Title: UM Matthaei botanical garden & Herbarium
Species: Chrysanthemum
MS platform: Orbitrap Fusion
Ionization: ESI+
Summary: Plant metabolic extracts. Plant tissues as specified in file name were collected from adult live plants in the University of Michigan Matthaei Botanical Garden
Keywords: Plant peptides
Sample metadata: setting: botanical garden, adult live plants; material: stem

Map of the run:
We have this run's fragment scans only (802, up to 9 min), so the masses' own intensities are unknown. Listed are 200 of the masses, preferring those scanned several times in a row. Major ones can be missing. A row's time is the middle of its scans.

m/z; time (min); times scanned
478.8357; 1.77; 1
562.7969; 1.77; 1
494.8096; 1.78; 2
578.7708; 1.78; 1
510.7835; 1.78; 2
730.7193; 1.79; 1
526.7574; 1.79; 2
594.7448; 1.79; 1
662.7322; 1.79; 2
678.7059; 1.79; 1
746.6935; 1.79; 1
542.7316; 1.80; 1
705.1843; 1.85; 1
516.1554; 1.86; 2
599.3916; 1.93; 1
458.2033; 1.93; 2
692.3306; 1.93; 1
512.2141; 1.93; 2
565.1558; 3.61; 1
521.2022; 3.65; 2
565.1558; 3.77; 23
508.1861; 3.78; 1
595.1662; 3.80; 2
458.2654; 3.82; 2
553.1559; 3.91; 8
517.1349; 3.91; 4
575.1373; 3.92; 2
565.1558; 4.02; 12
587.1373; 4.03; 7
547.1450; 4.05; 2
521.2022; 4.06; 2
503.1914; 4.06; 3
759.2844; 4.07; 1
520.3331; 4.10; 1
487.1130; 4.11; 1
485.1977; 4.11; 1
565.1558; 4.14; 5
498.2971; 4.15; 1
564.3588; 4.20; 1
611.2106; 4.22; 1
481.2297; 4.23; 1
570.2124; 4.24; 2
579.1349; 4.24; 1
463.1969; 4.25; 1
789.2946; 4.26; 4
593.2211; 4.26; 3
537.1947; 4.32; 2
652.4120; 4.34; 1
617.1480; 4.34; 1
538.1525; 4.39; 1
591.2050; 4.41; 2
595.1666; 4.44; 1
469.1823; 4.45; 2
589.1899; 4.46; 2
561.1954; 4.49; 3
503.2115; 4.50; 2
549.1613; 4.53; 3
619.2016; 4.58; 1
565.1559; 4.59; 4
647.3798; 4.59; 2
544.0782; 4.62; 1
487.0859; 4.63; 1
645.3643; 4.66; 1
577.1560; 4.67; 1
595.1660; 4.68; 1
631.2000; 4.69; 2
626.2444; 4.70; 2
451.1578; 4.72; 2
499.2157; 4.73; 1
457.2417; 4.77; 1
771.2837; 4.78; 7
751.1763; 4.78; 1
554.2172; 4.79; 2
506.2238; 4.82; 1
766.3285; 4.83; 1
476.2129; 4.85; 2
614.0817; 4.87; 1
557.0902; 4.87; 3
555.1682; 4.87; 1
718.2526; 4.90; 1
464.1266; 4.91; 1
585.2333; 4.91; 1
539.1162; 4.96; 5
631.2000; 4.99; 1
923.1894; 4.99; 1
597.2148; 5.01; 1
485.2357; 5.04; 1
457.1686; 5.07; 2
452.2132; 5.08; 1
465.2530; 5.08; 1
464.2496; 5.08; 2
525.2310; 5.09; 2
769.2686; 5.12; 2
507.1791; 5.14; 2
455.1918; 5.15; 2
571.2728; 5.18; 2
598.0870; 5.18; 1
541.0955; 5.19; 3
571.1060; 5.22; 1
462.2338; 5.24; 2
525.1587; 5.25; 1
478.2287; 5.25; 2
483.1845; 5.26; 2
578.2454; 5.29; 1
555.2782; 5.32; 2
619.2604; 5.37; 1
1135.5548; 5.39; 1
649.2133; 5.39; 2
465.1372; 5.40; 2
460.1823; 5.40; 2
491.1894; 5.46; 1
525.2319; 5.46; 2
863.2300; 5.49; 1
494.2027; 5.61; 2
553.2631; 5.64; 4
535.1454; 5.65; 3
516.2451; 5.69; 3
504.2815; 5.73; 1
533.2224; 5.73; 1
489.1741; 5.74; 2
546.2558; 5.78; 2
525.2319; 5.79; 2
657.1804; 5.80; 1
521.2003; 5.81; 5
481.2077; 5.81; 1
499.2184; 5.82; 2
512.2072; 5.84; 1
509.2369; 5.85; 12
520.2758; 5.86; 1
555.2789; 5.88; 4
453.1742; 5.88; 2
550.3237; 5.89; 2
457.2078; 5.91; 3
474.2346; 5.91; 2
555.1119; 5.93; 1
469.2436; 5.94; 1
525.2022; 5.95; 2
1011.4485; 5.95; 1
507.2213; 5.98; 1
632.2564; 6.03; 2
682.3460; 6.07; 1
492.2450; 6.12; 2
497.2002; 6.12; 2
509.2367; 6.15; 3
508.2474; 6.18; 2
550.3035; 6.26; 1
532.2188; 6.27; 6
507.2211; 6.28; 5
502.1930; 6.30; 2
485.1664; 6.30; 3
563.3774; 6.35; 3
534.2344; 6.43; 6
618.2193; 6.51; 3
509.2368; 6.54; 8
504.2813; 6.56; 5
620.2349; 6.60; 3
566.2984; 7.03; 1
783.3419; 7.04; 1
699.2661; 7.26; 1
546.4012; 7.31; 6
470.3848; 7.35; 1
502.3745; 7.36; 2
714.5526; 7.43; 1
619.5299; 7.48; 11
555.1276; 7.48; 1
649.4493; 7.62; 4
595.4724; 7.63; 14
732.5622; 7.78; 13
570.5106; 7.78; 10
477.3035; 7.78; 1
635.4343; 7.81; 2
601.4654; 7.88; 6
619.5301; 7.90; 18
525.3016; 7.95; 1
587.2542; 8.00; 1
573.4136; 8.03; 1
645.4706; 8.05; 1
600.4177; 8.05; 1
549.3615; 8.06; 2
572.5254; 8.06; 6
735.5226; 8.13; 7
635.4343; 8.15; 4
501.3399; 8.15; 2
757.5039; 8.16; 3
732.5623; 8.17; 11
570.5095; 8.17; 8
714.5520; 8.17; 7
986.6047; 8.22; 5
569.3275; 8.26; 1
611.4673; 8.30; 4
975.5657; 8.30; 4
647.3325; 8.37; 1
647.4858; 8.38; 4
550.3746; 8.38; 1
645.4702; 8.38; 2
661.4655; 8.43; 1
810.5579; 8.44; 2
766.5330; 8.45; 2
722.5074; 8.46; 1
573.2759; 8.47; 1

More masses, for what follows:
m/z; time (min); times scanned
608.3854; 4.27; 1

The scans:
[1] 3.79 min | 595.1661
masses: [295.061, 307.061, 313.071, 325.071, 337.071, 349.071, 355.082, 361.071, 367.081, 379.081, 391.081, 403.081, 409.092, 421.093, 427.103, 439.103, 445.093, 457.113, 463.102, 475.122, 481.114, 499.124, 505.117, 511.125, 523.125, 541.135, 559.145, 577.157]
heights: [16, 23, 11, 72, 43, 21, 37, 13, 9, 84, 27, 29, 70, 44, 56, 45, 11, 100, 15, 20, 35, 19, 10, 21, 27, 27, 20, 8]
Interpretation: [M+H]+ of Vicenin 2 (C27H30O15); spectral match. O=c1cc(-c2ccc(O)cc2)oc2c(C3OC(CO)C(O)C(O)C3O)c(O)c(C3OC(CO)C(O)C(O)C3O)c(O)c12. Compound class: Phenylpropanoids and polyketides / Flavonoids.
Peak formulas, by exact mass: 559.145 C27H27O13+ loss of 2 H2O | 541.135 C27H25O12+ loss of 3 H2O | 523.125 C27H23O11+ | 511.125 C26H23O11+ | 499.124 C25H23O11+ | 481.114 C25H21O10+ | 463.102 C25H19O9+ | 457.113 C23H21O10+ | 445.093 C25H17O8+ | 427.103 C22H19O9+ | 367.081 C20H15O7+ | 355.082 C19H15O7+ | 337.071 C19H13O6+ | 325.071 C18H13O6+ | 313.071 C17H13O6+ | 307.061 C18H11O5+ | 295.061 C17H11O5+

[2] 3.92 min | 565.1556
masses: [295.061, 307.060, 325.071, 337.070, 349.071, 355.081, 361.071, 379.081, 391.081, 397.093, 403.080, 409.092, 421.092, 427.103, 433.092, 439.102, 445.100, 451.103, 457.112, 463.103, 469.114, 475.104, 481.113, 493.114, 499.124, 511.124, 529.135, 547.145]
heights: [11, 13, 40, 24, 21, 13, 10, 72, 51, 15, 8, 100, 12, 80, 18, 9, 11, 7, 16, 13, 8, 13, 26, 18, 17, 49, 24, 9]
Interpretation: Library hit: Isoschaftoside; C26H28O14; [M+H]+; O=c1cc(-c2ccc(O)cc2)oc2c(C3OC(CO)C(O)C(O)C3O)c(O)c(C3OCC(O)C(O)C3O)c(O)c12. Could also be Schaftoside (O=c1cc(-c2ccc(O)cc2)oc2c(C3OCC(O)C(O)C3O)c(O)c(C3OC(CO)C(O)C(O)C3O)c(O)c12). Belongs to Phenylpropanoids and polyketides > Flavonoids.
Peak formulas, by exact mass: 529.135 C26H25O12+ loss of 2 H2O | 511.124 C26H23O11+ loss of 3 H2O | 499.124 C25H23O11+ | 493.114 C26H21O10+ | 481.113 C25H21O10+ | 475.104 C26H19O9+ | 469.114 C24H21O10+ | 463.103 C25H19O9+ | 457.112 C23H21O10+ | 451.103 C24H19O9+ | 445.100 C18H21O13+ | 439.102 C23H19O9+ | 433.092 C24H17O8+ | 427.103 C22H19O9+ | 421.092 C23H17O8+ | 403.080 C23H15O7+ | 397.093 C21H17O8+ | 355.081 C19H15O7+ | 337.070 C19H13O6+ | 325.071 C18H13O6+ | 307.060 C18H11O5+ | 295.061 C17H11O5+

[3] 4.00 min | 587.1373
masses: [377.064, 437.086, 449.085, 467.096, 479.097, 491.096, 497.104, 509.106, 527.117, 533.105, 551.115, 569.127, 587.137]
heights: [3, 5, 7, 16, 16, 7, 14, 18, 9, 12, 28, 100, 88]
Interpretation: Formula C26H28O14, ion [M+Na]+. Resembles Schaftoside (O=c1cc(-c2ccc(O)cc2)oc2c(C3OCC(O)C(O)C3O)c(O)c(C3OC(CO)C(O)C(O)C3O)c(O)c12) but not peak for peak; possibly an isomer. Ambiguous: Isoschaftoside (O=c1cc(-c2ccc(O)cc2)oc2c(C3OC(CO)C(O)C(O)C3O)c(O)c(C3OCC(O)C(O)C3O)c(O)c12) fits too. Belongs to Phenylpropanoids and polyketides > Flavonoids.
Peak formulas, by exact mass: 587.137 C26H28NaO14+ precursor | 569.127 C26H26NaO13+ loss of H2O | 527.117 C24H24NaO12+ loss of C2H4O2 | 509.106 C24H22NaO11+ loss of C2H6O3 | 497.104 C23H22NaO11+ loss of C3H6O3 | 377.064 C19H14NaO7+

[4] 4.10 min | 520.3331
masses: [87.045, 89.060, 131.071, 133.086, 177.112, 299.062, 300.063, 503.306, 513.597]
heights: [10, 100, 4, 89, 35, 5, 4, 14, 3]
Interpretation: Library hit: undecaethylene glycol; C22H46O12; [M+NH4]+; OCCOCCOCCOCCOCCOCCOCCOCCOCCOCCOCCO. Compound class: Organic oxygen compounds / Organooxygen compounds.
Peak formulas, by exact mass: 503.306 C22H47O12+ loss of NH3 | 177.112 C8H17O4+ (*CCOCCOCCOCCO) | 133.086 C6H13O3+ (*CCOCCOCCO) | 131.071 C6H11O3+ | 89.060 C4H9O2+ (*CCOCCO) | 87.045 C4H7O2+

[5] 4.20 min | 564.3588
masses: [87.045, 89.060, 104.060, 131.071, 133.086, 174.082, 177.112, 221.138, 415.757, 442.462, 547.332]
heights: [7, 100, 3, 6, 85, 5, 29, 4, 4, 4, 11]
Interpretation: dodecaethylene glycol, C24H50O13, [M+NH4]+, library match (level 2). SMILES OCCOCCOCCOCCOCCOCCOCCOCCOCCOCCOCCOCCO. Compound class: Organic oxygen compounds > Organooxygen compounds.
Peak formulas, by exact mass: 547.332 C24H51O13+ loss of NH3 | 221.138 C10H21O5+ (*CCOCCOCCOCCOCCO) | 177.112 C8H17O4+ (*CCOCCOCCOCCO) | 133.086 C6H13O3+ (*CCOCCOCCO) | 131.071 C6H11O3+ | 89.060 C4H9O2+ (*CCOCCO) | 87.045 C4H7O2+

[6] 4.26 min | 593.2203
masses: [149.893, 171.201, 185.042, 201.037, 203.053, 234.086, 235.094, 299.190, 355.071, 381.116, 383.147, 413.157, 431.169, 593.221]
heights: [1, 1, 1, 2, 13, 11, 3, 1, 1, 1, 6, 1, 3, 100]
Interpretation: [M+Na]+ of C27H38O13; a weak lead is Rourinoside, COc1cc(C(OC2OC(CO)C(O)C(O)C2O)C(CO)Oc2c(OC)cc(CCCO)cc2OC)ccc1O or something close to it. (p = 0.52). Likely class: Lignan glycosides.
Peak formulas, by exact mass: 593.221 C27H38NaO13+ precursor | 431.169 C21H28NaO8+ | 413.157 C21H26NaO7+ | 383.147 C20H24NaO6+ | 381.116 C16H22NaO9+ | 235.094 C11H16NaO4+ | 234.086 C11H15NaO4+• | 203.053 C6H12NaO6+ | 201.037 C6H10NaO6+ | 185.042 C6H10NaO5+
Structure candidates for C27H38O13 [M+Na]+, most likely first: Rourinoside, COc1cc(C(OC2OC(CO)C(O)C(O)C2O)C(CO)Oc2c(OC)cc(CCCO)cc2OC)ccc1O: 42% | something else: 58%

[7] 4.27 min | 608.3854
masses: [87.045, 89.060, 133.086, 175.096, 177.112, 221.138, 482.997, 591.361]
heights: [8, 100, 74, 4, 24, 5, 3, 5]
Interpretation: [M+NH4]+ of C26H54O14: HO-PEG13-OH, OCCOCCOCCOCCOCCOCCOCCOCCOCCOCCOCCOCCOCCO. (p = 0.96). Likely class: Organooxygen compounds.
Peak formulas, by exact mass: 591.361 C26H55O14+ loss of NH3 | 221.138 C10H21O5+ (*CCOCCOCCOCCOCCO) | 177.112 C8H17O4+ (*CCOCCOCCOCCO) | 133.086 C6H13O3+ (*CCOCCOCCO) | 89.060 C4H9O2+ (*CCOCCO) | 87.045 C4H7O2+
Structure candidates for C26H54O14 [M+NH4]+, most likely first: HO-PEG13-OH, OCCOCCOCCOCCOCCOCCOCCOCCOCCOCCOCCOCCOCCO: 96% | something else: 4%

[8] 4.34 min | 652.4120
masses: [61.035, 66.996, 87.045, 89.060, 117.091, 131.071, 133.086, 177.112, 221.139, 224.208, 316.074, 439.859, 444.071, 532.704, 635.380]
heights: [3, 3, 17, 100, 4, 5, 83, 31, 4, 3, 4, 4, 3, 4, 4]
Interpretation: C28H58O15, [M+NH4]+: HO-PEG14-OH or an isomer (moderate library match). C(COCCOCCOCCOCCOCCOCCOCCOCCOCCOCCOCCO)OCCOCCO.
Peak formulas, by exact mass: 221.139 C10H21O5+ | 177.112 C8H17O4+ | 133.086 C6H13O3+ | 131.071 C6H11O3+ | 117.091 C6H13O2+ | 89.060 C4H9O2+ | 87.045 C4H7O2+

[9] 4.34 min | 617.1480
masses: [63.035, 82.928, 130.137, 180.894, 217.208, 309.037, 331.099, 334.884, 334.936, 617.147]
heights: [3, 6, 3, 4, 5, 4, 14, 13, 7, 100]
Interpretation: [M+Na]+ of C27H30O15; a weak lead is kaempferol-3-O-rutinoside, CC1OC(OCC2OC(Oc3c(-c4ccc(O)cc4)oc4cc(O)cc(O)c4c3=O)C(O)C(O)C2O)C(O)C(O)C1O or something close to it.

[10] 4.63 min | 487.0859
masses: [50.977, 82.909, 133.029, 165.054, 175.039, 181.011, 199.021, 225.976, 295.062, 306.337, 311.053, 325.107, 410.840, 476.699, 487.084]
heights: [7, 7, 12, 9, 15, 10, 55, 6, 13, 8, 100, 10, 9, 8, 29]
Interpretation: Likely eriodictoyl-7-O-beta-D-glucopyranosiduronic acid, O=C1CC(c2ccc(O)c(O)c2)Oc2cc(OC3OC(C(=O)O)C(O)C(O)C3O)cc(O)c21 or a close isomer (C21H20O12, [M+Na]+). (p = 0.82).
Peak formulas, by exact mass: 487.084 C21H20NaO12+ precursor | 311.053 C15H12NaO6+ | 199.021 C6H8NaO6+ | 181.011 C6H6NaO5+ | 175.039 C10H7O3+ | 165.054 C9H9O3+ | 133.029 C8H5O2+
Structure candidates for C21H20O12 [M+Na]+, most likely first: eriodictoyl-7-O-beta-D-glucopyranosiduronic acid, O=C1CC(c2ccc(O)c(O)c2)Oc2cc(OC3OC(C(=O)O)C(O)C(O)C3O)cc(O)c21: 36% | O=C1c2c(O)cc(O)cc2OC(c2ccc(O)cc2)C1OC1OC(C(=O)O)C(O)C(O)C1O: 14% | something else: 50%

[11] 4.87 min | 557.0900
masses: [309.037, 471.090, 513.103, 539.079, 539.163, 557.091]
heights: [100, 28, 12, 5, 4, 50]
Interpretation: Likely Luteolin 7-O-(6''-malonylglucoside), O=C(O)CC(=O)OCC1OC(Oc2cc(O)c3c(=O)cc(-c4ccc(O)c(O)c4)oc3c2)C(O)C(O)C1O or a close isomer (C24H22O14, [M+Na]+). (p = 0.84).
Peak formulas, by exact mass: 557.091 C24H22NaO14+ precursor | 539.079 C24H20NaO13+ loss of H2O | 513.103 C23H22NaO12+ loss of CO2 | 471.090 C21H20NaO11+ loss of C3H2O3 | 309.037 C15H10NaO6+
Structure candidates for C24H22O14 [M+Na]+, most likely first: Luteolin 7-O-(6''-malonylglucoside), O=C(O)CC(=O)OCC1OC(Oc2cc(O)c3c(=O)cc(-c4ccc(O)c(O)c4)oc3c2)C(O)C(O)C1O: 19% | something else: 81%

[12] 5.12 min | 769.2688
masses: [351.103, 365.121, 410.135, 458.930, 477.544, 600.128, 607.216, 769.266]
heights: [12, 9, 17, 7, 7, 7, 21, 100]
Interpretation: [M+Na]+ of C37H46O16; a weak lead is COc1cc(C2OC(c3cc(OC)c(OC(CO)C(O)c4ccc(OC5OC(CO)C(O)C(O)C5O)c(OC)c4)c(OC)c3)C3COCC23)ccc1O or something close to it. (p = 0.51).
Peak formulas, by exact mass: 769.266 C37H46NaO16+ precursor | 607.216 C31H36NaO11+ | 365.121 C16H22NaO8+ | 351.103 C24H15O3+

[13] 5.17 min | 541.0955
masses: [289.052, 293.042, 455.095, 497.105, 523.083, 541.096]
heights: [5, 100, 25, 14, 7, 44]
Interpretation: Likely O=C(O)CC(=O)OCC1OC(Oc2cc(O)c3c(=O)cc(-c4ccc(O)cc4)oc3c2)C(O)C(O)C1O or a close isomer (C24H22O13, [M+Na]+). (p = 0.83).
Peak formulas, by exact mass: 541.096 C24H22NaO13+ precursor | 523.083 C24H20NaO12+ loss of H2O | 497.105 C23H22NaO11+ loss of CO2 | 455.095 C21H20NaO10+ loss of C3H2O3 | 293.042 C15H10NaO5+
Structure candidates for C24H22O13 [M+Na]+, most likely first: O=C(O)CC(=O)OCC1OC(Oc2cc(O)c3c(=O)cc(-c4ccc(O)cc4)oc3c2)C(O)C(O)C1O: 16% | Malonylgenistin, O=C(O)CC(=O)OCC1OC(Oc2cc(O)c3c(=O)c(-c4ccc(O)cc4)coc3c2)C(O)C(O)C1O: 6% | something else: 78%

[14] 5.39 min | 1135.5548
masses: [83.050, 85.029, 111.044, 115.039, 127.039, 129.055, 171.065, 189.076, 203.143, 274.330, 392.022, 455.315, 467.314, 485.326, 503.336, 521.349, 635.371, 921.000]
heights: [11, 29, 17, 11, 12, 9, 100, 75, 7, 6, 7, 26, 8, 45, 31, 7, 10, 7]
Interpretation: [M+H]+ of C54H86O25; a weak lead is CC(=O)OC1C(O)C(OC2C(OC(=O)C34CCC(C)(C)CC3C3=CCC5C6(C)CC(O)C(OC7OC(CO)C(O)C(O)C7O)C(CO)(CO)C6CCC5(C)C3(C)CC4O)OCC(O)C2O)OC(C)C1OC1OCC(O)C(O)C1O or something close to it. (p = 0.52). Likely class: Prenol lipids.
Peak formulas, by exact mass: 503.336 C30H47O6+ | 485.326 C30H45O5+ | 467.314 C30H43O4+ | 455.315 C29H43O4+ | 203.143 C14H19O+ | 189.076 C8H13O5+ | 171.065 C8H11O4+ | 129.055 C6H9O3+ | 127.039 C6H7O3+ | 115.039 C5H7O3+ | 111.044 C6H7O2+ | 85.029 C4H5O2+ | 83.050 C5H7O+

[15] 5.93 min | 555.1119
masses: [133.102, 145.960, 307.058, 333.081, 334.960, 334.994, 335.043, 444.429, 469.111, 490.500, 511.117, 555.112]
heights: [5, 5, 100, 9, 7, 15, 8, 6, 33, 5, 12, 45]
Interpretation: [M+Na]+ of C25H24O13; a weak lead is Maackiain-3-O-glucosyl-6''-O-malonate, O=C(O)CC(=O)OCC1OC(Oc2ccc3c(c2)OCC2c4cc5c(cc4OC32)OCO5)C(O)C(O)C1O or something close to it. This scan alone may not settle the call. (p = 0.63).
Peak formulas, by exact mass: 555.112 C25H24NaO13+ precursor | 469.111 C22H22NaO10+ loss of C3H2O3 | 333.081 C13H17O10+ | 307.058 C16H12NaO5+ | 133.102 C10H13+
Structure candidates for C25H24O13 [M+Na]+, most likely first: Maackiain-3-O-glucosyl-6''-O-malonate, O=C(O)CC(=O)OCC1OC(Oc2ccc3c(c2)OCC2c4cc5c(cc4OC32)OCO5)C(O)C(O)C1O: 37% | COc1ccc(-c2cc(=O)c3c(O)cc(OC4OC(COC(=O)CC(=O)O)C(O)C(O)C4O)cc3o2)cc1: 11% | Biochanin A 7-(6-malonylglucoside), COc1ccc(-c2coc3cc(OC4OC(COC(=O)CC(=O)O)C(O)C(O)C4O)cc(O)c3c2=O)cc1: 10% | something else: 42%

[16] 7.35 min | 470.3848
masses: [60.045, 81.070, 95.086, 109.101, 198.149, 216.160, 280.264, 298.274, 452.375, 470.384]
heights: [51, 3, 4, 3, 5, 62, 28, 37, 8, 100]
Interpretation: A weak lead: Cer 27:2;O4, C27H51NO5, [M+H]+. (p = 0.57).
Peak formulas, by exact mass: 470.384 C27H52NO5+ precursor | 452.375 C27H50NO4+ loss of H2O | 298.274 C18H36NO2+ | 280.264 C18H34NO+ | 216.160 C11H22NO3+ | 198.149 C11H20NO2+ | 109.101 C8H13+ | 95.086 C7H11+ | 81.070 C6H9+ | 60.045 C2H6NO+

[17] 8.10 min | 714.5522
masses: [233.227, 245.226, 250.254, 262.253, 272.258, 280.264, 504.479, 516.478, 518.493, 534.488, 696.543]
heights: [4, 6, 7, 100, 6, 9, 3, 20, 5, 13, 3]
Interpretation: A weak lead: HexCer 34:2;O3, C40H75NO9, [M+H]+. (p = 0.63).
Peak formulas, by exact mass: 534.488 C34H64NO3+ | 518.493 C34H64NO2+ | 516.478 C34H62NO2+ | 280.264 C18H34NO+ | 272.258 C16H34NO2+ | 262.253 C18H32N+ | 250.254 C17H32N+ | 245.226 C18H29+ | 233.227 C17H29+

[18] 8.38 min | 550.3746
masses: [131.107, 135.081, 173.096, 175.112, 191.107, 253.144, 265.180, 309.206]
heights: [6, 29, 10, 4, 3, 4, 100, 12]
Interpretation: Tentatively CCCCOCCOCC(O)COc1ccc(C(C)(C)c2ccc(OCC(O)COCCCC)cc2)cc1 (C31H48O7, [M+NH4]+). (p = 0.65). Likely class: Benzene and substituted derivatives.
Peak formulas, by exact mass: 309.206 C18H29O4+ | 265.180 C16H25O3+ | 253.144 C14H21O4+ | 173.096 C12H13O+ | 135.081 C9H11O+ | 131.107 C7H15O2+
Structure candidates for C31H48O7 [M+NH4]+, most likely first: CCCCOCCOCC(O)COc1ccc(C(C)(C)c2ccc(OCC(O)COCCCC)cc2)cc1: 65% | CC(C)COCCOCC(O)COc1ccc(C(C)(C)c2ccc(OCC(O)COCC(C)C)cc2)cc1 (in silico): 3% | something else: 32%

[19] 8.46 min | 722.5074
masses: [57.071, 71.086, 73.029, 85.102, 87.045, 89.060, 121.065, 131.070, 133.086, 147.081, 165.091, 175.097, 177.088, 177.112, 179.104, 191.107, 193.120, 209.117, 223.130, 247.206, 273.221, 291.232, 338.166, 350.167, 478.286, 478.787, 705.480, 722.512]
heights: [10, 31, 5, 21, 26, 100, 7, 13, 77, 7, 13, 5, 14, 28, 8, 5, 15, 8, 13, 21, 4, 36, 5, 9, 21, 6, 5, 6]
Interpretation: [M+NH4]+ of C37H68O12; a weak lead is CCCCCCCCCc1ccc(OCCOCCOCCOCCOCCOCCOCCOCCOCCOCCOCCO)cc1 or something close to it. (p = 0.52). Likely class: Phenol ethers.
Peak formulas, by exact mass: 722.512 C37H72NO12+ precursor | 705.480 C37H69O12+ loss of NH3 | 291.232 C19H31O2+ | 273.221 C19H29O+ | 247.206 C17H27O+ | 209.117 C12H17O3+ | 191.107 C12H15O2+ | 177.112 C8H17O4+ | 175.097 C8H15O4+ | 165.091 C10H13O2+ | 147.081 C10H11O+ | 133.086 C6H13O3+ | 131.070 C6H11O3+ | 121.065 C8H9O+ | 89.060 C4H9O2+ | 87.045 C4H7O2+ | 85.102 C6H13+ | 73.029 C3H5O2+ | 71.086 C5H11+ | 57.071 C4H9+
Structure candidates for C37H68O12 [M+NH4]+, most likely first: CCCCCCCCCc1ccc(OCCOCCOCCOCCOCCOCCOCCOCCOCCOCCOCCO)cc1: 37% | CCCCCCC(C)(C)c1ccc(OCCOCCOCCOCCOCCOCCOCCOCCOCCOCCOCCO)cc1: 11% | CCC(C)CCC(CC)c1ccc(OCCOCCOCCOCCOCCOCCOCCOCCOCCOCCOCCO)cc1: 6% | something else: 46%

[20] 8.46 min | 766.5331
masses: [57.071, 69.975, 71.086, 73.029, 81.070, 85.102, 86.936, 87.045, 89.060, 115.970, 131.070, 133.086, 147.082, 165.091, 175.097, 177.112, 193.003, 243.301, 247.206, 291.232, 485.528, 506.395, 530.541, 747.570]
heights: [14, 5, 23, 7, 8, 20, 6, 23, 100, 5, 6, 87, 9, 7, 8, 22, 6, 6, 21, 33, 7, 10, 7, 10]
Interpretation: [M+NH4]+ of C39H72O13; a weak lead is CCCCCCCCCc1ccc(OCCOCCOCCOCCOCCOCCOCCOCCOCCOCCOCCOCCO)cc1 or something close to it. (p = 0.53). Likely class: Phenol ethers.
Peak formulas, by exact mass: 291.232 C19H31O2+ | 247.206 C17H27O+ | 177.112 C8H17O4+ | 175.097 C8H15O4+ | 165.091 C10H13O2+ | 133.086 C6H13O3+ | 131.070 C6H11O3+ | 89.060 C4H9O2+ | 87.045 C4H7O2+ | 85.102 C6H13+ | 81.070 C6H9+ | 73.029 C3H5O2+ | 71.086 C5H11+ | 57.071 C4H9+
Structure candidates for C39H72O13 [M+NH4]+, most likely first: CCCCCCCCCc1ccc(OCCOCCOCCOCCOCCOCCOCCOCCOCCOCCOCCOCCO)cc1: 34% | CCCCCCC(C)(C)c1ccc(OCCOCCOCCOCCOCCOCCOCCOCCOCCOCCOCCOCCO)cc1: 10% | CCC(C)CCC(CC)c1ccc(OCCOCCOCCOCCOCCOCCOCCOCCOCCOCCOCCOCCO)cc1: 6% | CCCCC(CCCC)c1ccc(OCCOCCOCCOCCOCCOCCOCCOCCOCCOCCOCCOCCO)cc1: 3% | something else: 47%

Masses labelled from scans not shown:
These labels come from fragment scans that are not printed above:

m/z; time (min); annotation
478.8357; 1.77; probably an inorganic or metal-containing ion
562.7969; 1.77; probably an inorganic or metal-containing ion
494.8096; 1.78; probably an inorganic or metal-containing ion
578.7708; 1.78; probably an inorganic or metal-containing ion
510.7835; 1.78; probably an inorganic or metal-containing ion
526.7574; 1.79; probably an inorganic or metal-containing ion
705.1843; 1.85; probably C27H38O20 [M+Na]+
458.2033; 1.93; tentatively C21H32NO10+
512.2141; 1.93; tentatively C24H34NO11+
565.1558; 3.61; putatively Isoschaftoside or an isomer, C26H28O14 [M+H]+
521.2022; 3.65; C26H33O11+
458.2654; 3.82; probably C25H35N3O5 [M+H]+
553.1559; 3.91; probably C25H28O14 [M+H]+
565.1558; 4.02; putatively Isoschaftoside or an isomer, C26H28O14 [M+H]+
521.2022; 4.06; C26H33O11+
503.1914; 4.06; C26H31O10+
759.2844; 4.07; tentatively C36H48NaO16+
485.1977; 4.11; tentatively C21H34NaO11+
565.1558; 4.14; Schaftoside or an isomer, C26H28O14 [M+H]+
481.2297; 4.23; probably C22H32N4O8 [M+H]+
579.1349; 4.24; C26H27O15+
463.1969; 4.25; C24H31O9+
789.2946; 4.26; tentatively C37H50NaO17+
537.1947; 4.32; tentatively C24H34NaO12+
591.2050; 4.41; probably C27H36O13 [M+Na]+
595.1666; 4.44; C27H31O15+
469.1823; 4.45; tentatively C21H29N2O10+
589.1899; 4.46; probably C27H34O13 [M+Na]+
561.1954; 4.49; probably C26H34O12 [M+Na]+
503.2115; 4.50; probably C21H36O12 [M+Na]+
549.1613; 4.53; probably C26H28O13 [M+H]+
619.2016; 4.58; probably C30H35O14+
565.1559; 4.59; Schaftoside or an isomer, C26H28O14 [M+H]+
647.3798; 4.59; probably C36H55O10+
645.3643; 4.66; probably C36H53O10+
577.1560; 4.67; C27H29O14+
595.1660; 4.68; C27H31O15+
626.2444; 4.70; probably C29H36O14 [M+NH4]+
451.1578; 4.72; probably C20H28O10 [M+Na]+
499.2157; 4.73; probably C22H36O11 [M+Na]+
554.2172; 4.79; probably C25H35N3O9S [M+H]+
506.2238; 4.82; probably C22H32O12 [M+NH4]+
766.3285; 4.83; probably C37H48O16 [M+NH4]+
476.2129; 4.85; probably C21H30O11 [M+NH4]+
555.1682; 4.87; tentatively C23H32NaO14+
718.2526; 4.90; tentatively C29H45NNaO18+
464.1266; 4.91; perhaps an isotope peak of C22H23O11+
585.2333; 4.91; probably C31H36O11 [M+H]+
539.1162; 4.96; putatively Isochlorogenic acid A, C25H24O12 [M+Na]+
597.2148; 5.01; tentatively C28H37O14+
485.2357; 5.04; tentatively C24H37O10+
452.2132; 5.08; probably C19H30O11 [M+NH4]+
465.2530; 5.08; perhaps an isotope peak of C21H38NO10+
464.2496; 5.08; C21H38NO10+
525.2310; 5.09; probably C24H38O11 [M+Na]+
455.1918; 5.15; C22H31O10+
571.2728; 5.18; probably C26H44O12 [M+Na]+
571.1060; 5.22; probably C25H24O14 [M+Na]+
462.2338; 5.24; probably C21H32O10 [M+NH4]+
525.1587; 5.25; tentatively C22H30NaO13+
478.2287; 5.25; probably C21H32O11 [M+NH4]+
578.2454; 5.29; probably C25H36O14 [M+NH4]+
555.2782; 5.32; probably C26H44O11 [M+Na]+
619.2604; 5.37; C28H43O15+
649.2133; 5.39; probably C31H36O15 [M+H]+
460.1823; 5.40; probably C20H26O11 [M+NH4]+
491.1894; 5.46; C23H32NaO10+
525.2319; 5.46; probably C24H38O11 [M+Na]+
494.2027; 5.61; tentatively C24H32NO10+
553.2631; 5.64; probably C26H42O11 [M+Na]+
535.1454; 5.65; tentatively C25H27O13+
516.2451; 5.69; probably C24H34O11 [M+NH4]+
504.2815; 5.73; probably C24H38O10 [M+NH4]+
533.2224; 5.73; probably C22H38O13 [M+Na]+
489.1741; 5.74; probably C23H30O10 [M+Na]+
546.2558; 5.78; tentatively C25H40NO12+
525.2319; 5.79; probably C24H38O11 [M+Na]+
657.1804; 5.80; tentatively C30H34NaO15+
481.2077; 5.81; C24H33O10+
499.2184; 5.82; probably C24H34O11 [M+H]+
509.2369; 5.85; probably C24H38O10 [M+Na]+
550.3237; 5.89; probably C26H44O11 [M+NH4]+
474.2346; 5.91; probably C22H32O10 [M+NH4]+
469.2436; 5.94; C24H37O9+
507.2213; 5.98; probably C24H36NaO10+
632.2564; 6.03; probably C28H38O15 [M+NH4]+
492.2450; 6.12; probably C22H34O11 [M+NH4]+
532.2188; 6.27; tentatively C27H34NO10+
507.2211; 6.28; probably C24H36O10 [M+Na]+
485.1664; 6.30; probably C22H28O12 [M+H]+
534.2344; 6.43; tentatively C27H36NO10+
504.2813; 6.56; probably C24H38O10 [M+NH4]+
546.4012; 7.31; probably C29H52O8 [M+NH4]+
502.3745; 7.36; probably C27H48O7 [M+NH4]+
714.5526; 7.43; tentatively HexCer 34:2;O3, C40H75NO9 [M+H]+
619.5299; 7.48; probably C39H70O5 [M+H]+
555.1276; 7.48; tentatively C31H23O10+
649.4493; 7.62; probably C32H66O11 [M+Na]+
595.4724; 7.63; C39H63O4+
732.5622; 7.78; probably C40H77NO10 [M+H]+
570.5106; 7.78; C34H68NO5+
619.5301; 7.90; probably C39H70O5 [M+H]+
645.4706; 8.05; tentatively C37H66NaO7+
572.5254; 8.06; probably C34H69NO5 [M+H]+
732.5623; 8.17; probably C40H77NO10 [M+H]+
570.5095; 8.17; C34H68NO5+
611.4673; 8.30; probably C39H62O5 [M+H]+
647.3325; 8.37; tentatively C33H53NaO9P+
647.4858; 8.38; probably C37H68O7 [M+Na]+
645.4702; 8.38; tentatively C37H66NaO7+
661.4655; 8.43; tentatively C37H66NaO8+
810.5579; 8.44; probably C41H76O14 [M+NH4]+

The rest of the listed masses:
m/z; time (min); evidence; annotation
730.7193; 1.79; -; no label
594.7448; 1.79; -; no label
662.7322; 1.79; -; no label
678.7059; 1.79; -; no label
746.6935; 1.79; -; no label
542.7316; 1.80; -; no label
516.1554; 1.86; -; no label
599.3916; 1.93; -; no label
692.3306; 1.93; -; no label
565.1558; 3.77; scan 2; putatively Isoschaftoside or an isomer, C26H28O14 [M+H]+
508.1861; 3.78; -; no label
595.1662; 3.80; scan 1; putatively Vicenin 2, C27H30O15 [M+H]+
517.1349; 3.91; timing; probably [M+H-2H2O]+ of the molecule that gives 553.1559 (C25H28O14)
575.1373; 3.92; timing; probably [M+Na]+ of the molecule that gives 553.1559 (C25H28O14)
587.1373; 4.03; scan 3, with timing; tentatively Schaftoside or an isomer, C26H28O14 [M+Na]+, though it may just be [M+Na]+ of the molecule that gives 565.1558 (putatively Isoschaftoside or an isomer)
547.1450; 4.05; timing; probably [M+H-H2O]+ of the molecule that gives 565.1558 (putatively Isoschaftoside or an isomer)
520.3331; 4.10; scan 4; putatively undecaethylene glycol, C22H46O12 [M+NH4]+, usually a lab contaminant
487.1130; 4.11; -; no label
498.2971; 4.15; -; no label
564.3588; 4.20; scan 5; putatively dodecaethylene glycol, C24H50O13 [M+NH4]+, usually a lab contaminant
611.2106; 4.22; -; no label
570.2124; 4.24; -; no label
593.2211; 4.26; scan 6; tentatively Rourinoside or an isomer, C27H38O13 [M+Na]+
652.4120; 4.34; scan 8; tentatively HO-PEG14-OH or an isomer, C28H58O15 [M+NH4]+, usually a lab contaminant
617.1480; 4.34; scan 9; tentatively kaempferol-3-O-rutinoside or an isomer, C27H30O15 [M+Na]+
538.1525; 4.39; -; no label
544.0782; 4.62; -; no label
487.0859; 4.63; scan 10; likely eriodictoyl-7-O-beta-D-glucopyranosiduronic acid or an isomer, C21H20O12 [M+Na]+
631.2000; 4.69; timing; probably [M+Na]+ of the molecule that gives 626.2444 (C29H36O14)
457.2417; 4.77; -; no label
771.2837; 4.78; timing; probably [M+Na]+ of the molecule that gives 766.3285 (C37H48O16)
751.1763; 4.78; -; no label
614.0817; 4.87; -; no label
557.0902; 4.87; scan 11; likely Luteolin 7-O-(6''-malonylglucoside) or an isomer, C24H22O14 [M+Na]+
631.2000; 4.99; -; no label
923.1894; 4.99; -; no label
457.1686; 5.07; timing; probably [M+Na]+ of the molecule that gives 452.2132 (C19H30O11)
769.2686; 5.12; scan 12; tentatively COc1cc(C2OC(c3cc(OC)c(OC(CO)C(O)c4ccc(OC5OC(CO)C(O)C(O)C5O)c(OC)c4)c(OC)c3)C3COCC23)ccc1O or an isomer, C37H46O16 [M+Na]+
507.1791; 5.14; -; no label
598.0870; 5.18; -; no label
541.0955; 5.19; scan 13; likely O=C(O)CC(=O)OCC1OC(Oc2cc(O)c3c(=O)cc(-c4ccc(O)cc4)oc3c2)C(O)C(O)C1O or an isomer, C24H22O13 [M+Na]+
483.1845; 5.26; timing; probably [M+Na]+ of the molecule that gives 478.2287 (C21H32O11)
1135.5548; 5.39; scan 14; tentatively CC(=O)OC1C(O)C(OC2C(OC(=O)C34CCC(C)(C)CC3C3=CCC5C6(C)CC(O)C(OC7OC(CO)C(O)C(O)C7O)C(CO)(CO)C6CCC5(C)C3(C)CC4O)OCC(O)C2O)OC(C)C1OC1OCC(O)C(O)C1O or an isomer, C54H86O25 [M+H]+
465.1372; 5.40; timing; probably [M+Na]+ of the molecule that gives 460.1823 (C20H26O11)
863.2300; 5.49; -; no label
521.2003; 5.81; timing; probably [M+Na]+ of the molecule that gives 499.2184 (C24H34O11)
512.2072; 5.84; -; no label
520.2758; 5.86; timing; probably [M+NH4]+ of the molecule that gives 525.2319 (C24H38O11)
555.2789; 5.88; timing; probably [M+Na]+ of the molecule that gives 550.3237 (C26H44O11)
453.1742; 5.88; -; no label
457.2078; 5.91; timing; probably [M+H]+ of the molecule that gives 474.2346 (C22H32O10)
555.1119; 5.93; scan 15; tentatively Maackiain-3-O-glucosyl-6''-O-malonate or an isomer, C25H24O13 [M+Na]+
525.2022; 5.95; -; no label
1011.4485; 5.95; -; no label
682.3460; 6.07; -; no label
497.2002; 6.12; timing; probably [M+Na]+ of the molecule that gives 492.2450 (C22H34O11)
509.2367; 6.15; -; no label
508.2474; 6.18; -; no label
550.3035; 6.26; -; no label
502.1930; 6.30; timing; probably [M+NH4]+ of the molecule that gives 485.1664 (C22H28O12)
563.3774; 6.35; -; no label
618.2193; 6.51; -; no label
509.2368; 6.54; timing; probably [M+Na]+ of the molecule that gives 504.2813 (C24H38O10)
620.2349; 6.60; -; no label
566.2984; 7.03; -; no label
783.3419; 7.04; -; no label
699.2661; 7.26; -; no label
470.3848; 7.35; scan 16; tentatively Cer 27:2;O4, C27H51NO5 [M+H]+
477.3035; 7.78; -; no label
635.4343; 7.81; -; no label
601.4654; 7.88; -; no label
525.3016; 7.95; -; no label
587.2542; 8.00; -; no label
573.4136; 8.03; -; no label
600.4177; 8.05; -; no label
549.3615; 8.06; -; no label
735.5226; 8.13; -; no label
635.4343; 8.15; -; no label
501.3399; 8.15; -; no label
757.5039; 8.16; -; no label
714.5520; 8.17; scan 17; tentatively HexCer 34:2;O3, C40H75NO9 [M+H]+
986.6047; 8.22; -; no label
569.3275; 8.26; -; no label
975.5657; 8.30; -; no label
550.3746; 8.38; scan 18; tentatively CCCCOCCOCC(O)COc1ccc(C(C)(C)c2ccc(OCC(O)COCCCC)cc2)cc1, C31H48O7 [M+NH4]+, usually a lab contaminant
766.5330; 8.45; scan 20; tentatively CCCCCCCCCc1ccc(OCCOCCOCCOCCOCCOCCOCCOCCOCCOCCOCCOCCO)cc1 or an isomer, C39H72O13 [M+NH4]+, usually a lab contaminant
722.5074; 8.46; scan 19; tentatively CCCCCCCCCc1ccc(OCCOCCOCCOCCOCCOCCOCCOCCOCCOCCOCCO)cc1 or an isomer, C37H68O12 [M+NH4]+, usually a lab contaminant
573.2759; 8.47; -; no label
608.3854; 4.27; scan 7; HO-PEG13-OH, C26H54O14 [M+NH4]+, usually a lab contaminant

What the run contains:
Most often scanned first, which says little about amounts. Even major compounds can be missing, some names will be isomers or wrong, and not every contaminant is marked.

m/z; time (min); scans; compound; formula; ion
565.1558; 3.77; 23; putatively Isoschaftoside or an isomer; C26H28O14; [M+H]+
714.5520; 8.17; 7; tentatively HexCer 34:2;O3; C40H75NO9; [M+H]+
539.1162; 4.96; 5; putatively Isochlorogenic acid A; C25H24O12; [M+Na]+
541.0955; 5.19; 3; likely O=C(O)CC(=O)OCC1OC(Oc2cc(O)c3c(=O)cc(-c4ccc(O)cc4)oc3c2)C(O)C(O)C1O or an isomer; C24H22O13; [M+Na]+
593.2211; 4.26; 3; tentatively Rourinoside or an isomer; C27H38O13; [M+Na]+
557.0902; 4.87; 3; likely Luteolin 7-O-(6''-malonylglucoside) or an isomer; C24H22O14; [M+Na]+
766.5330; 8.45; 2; tentatively CCCCCCCCCc1ccc(OCCOCCOCCOCCOCCOCCOCCOCCOCCOCCOCCOCCO)cc1 or an isomer, usually a lab contaminant; C39H72O13; [M+NH4]+
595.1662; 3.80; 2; putatively Vicenin 2; C27H30O15; [M+H]+
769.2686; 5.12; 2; tentatively COc1cc(C2OC(c3cc(OC)c(OC(CO)C(O)c4ccc(OC5OC(CO)C(O)C(O)C5O)c(OC)c4)c(OC)c3)C3COCC23)ccc1O or an isomer; C37H46O16; [M+Na]+
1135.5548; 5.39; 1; tentatively CC(=O)OC1C(O)C(OC2C(OC(=O)C34CCC(C)(C)CC3C3=CCC5C6(C)CC(O)C(OC7OC(CO)C(O)C(O)C7O)C(CO)(CO)C6CCC5(C)C3(C)CC4O)OCC(O)C2O)OC(C)C1OC1OCC(O)C(O)C1O or an isomer; C54H86O25; [M+H]+
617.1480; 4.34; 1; tentatively kaempferol-3-O-rutinoside or an isomer; C27H30O15; [M+Na]+
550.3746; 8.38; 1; tentatively CCCCOCCOCC(O)COc1ccc(C(C)(C)c2ccc(OCC(O)COCCCC)cc2)cc1, usually a lab contaminant; C31H48O7; [M+NH4]+
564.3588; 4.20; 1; putatively dodecaethylene glycol, usually a lab contaminant; C24H50O13; [M+NH4]+
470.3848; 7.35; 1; tentatively Cer 27:2;O4; C27H51NO5; [M+H]+
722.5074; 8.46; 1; tentatively CCCCCCCCCc1ccc(OCCOCCOCCOCCOCCOCCOCCOCCOCCOCCOCCO)cc1 or an isomer, usually a lab contaminant; C37H68O12; [M+NH4]+
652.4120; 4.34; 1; tentatively HO-PEG14-OH or an isomer, usually a lab contaminant; C28H58O15; [M+NH4]+
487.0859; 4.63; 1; likely eriodictoyl-7-O-beta-D-glucopyranosiduronic acid or an isomer; C21H20O12; [M+Na]+
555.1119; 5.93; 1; tentatively Maackiain-3-O-glucosyl-6''-O-malonate or an isomer; C25H24O13; [M+Na]+
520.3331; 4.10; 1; putatively undecaethylene glycol, usually a lab contaminant; C22H46O12; [M+NH4]+
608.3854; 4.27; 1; HO-PEG13-OH, usually a lab contaminant; C26H54O14; [M+NH4]+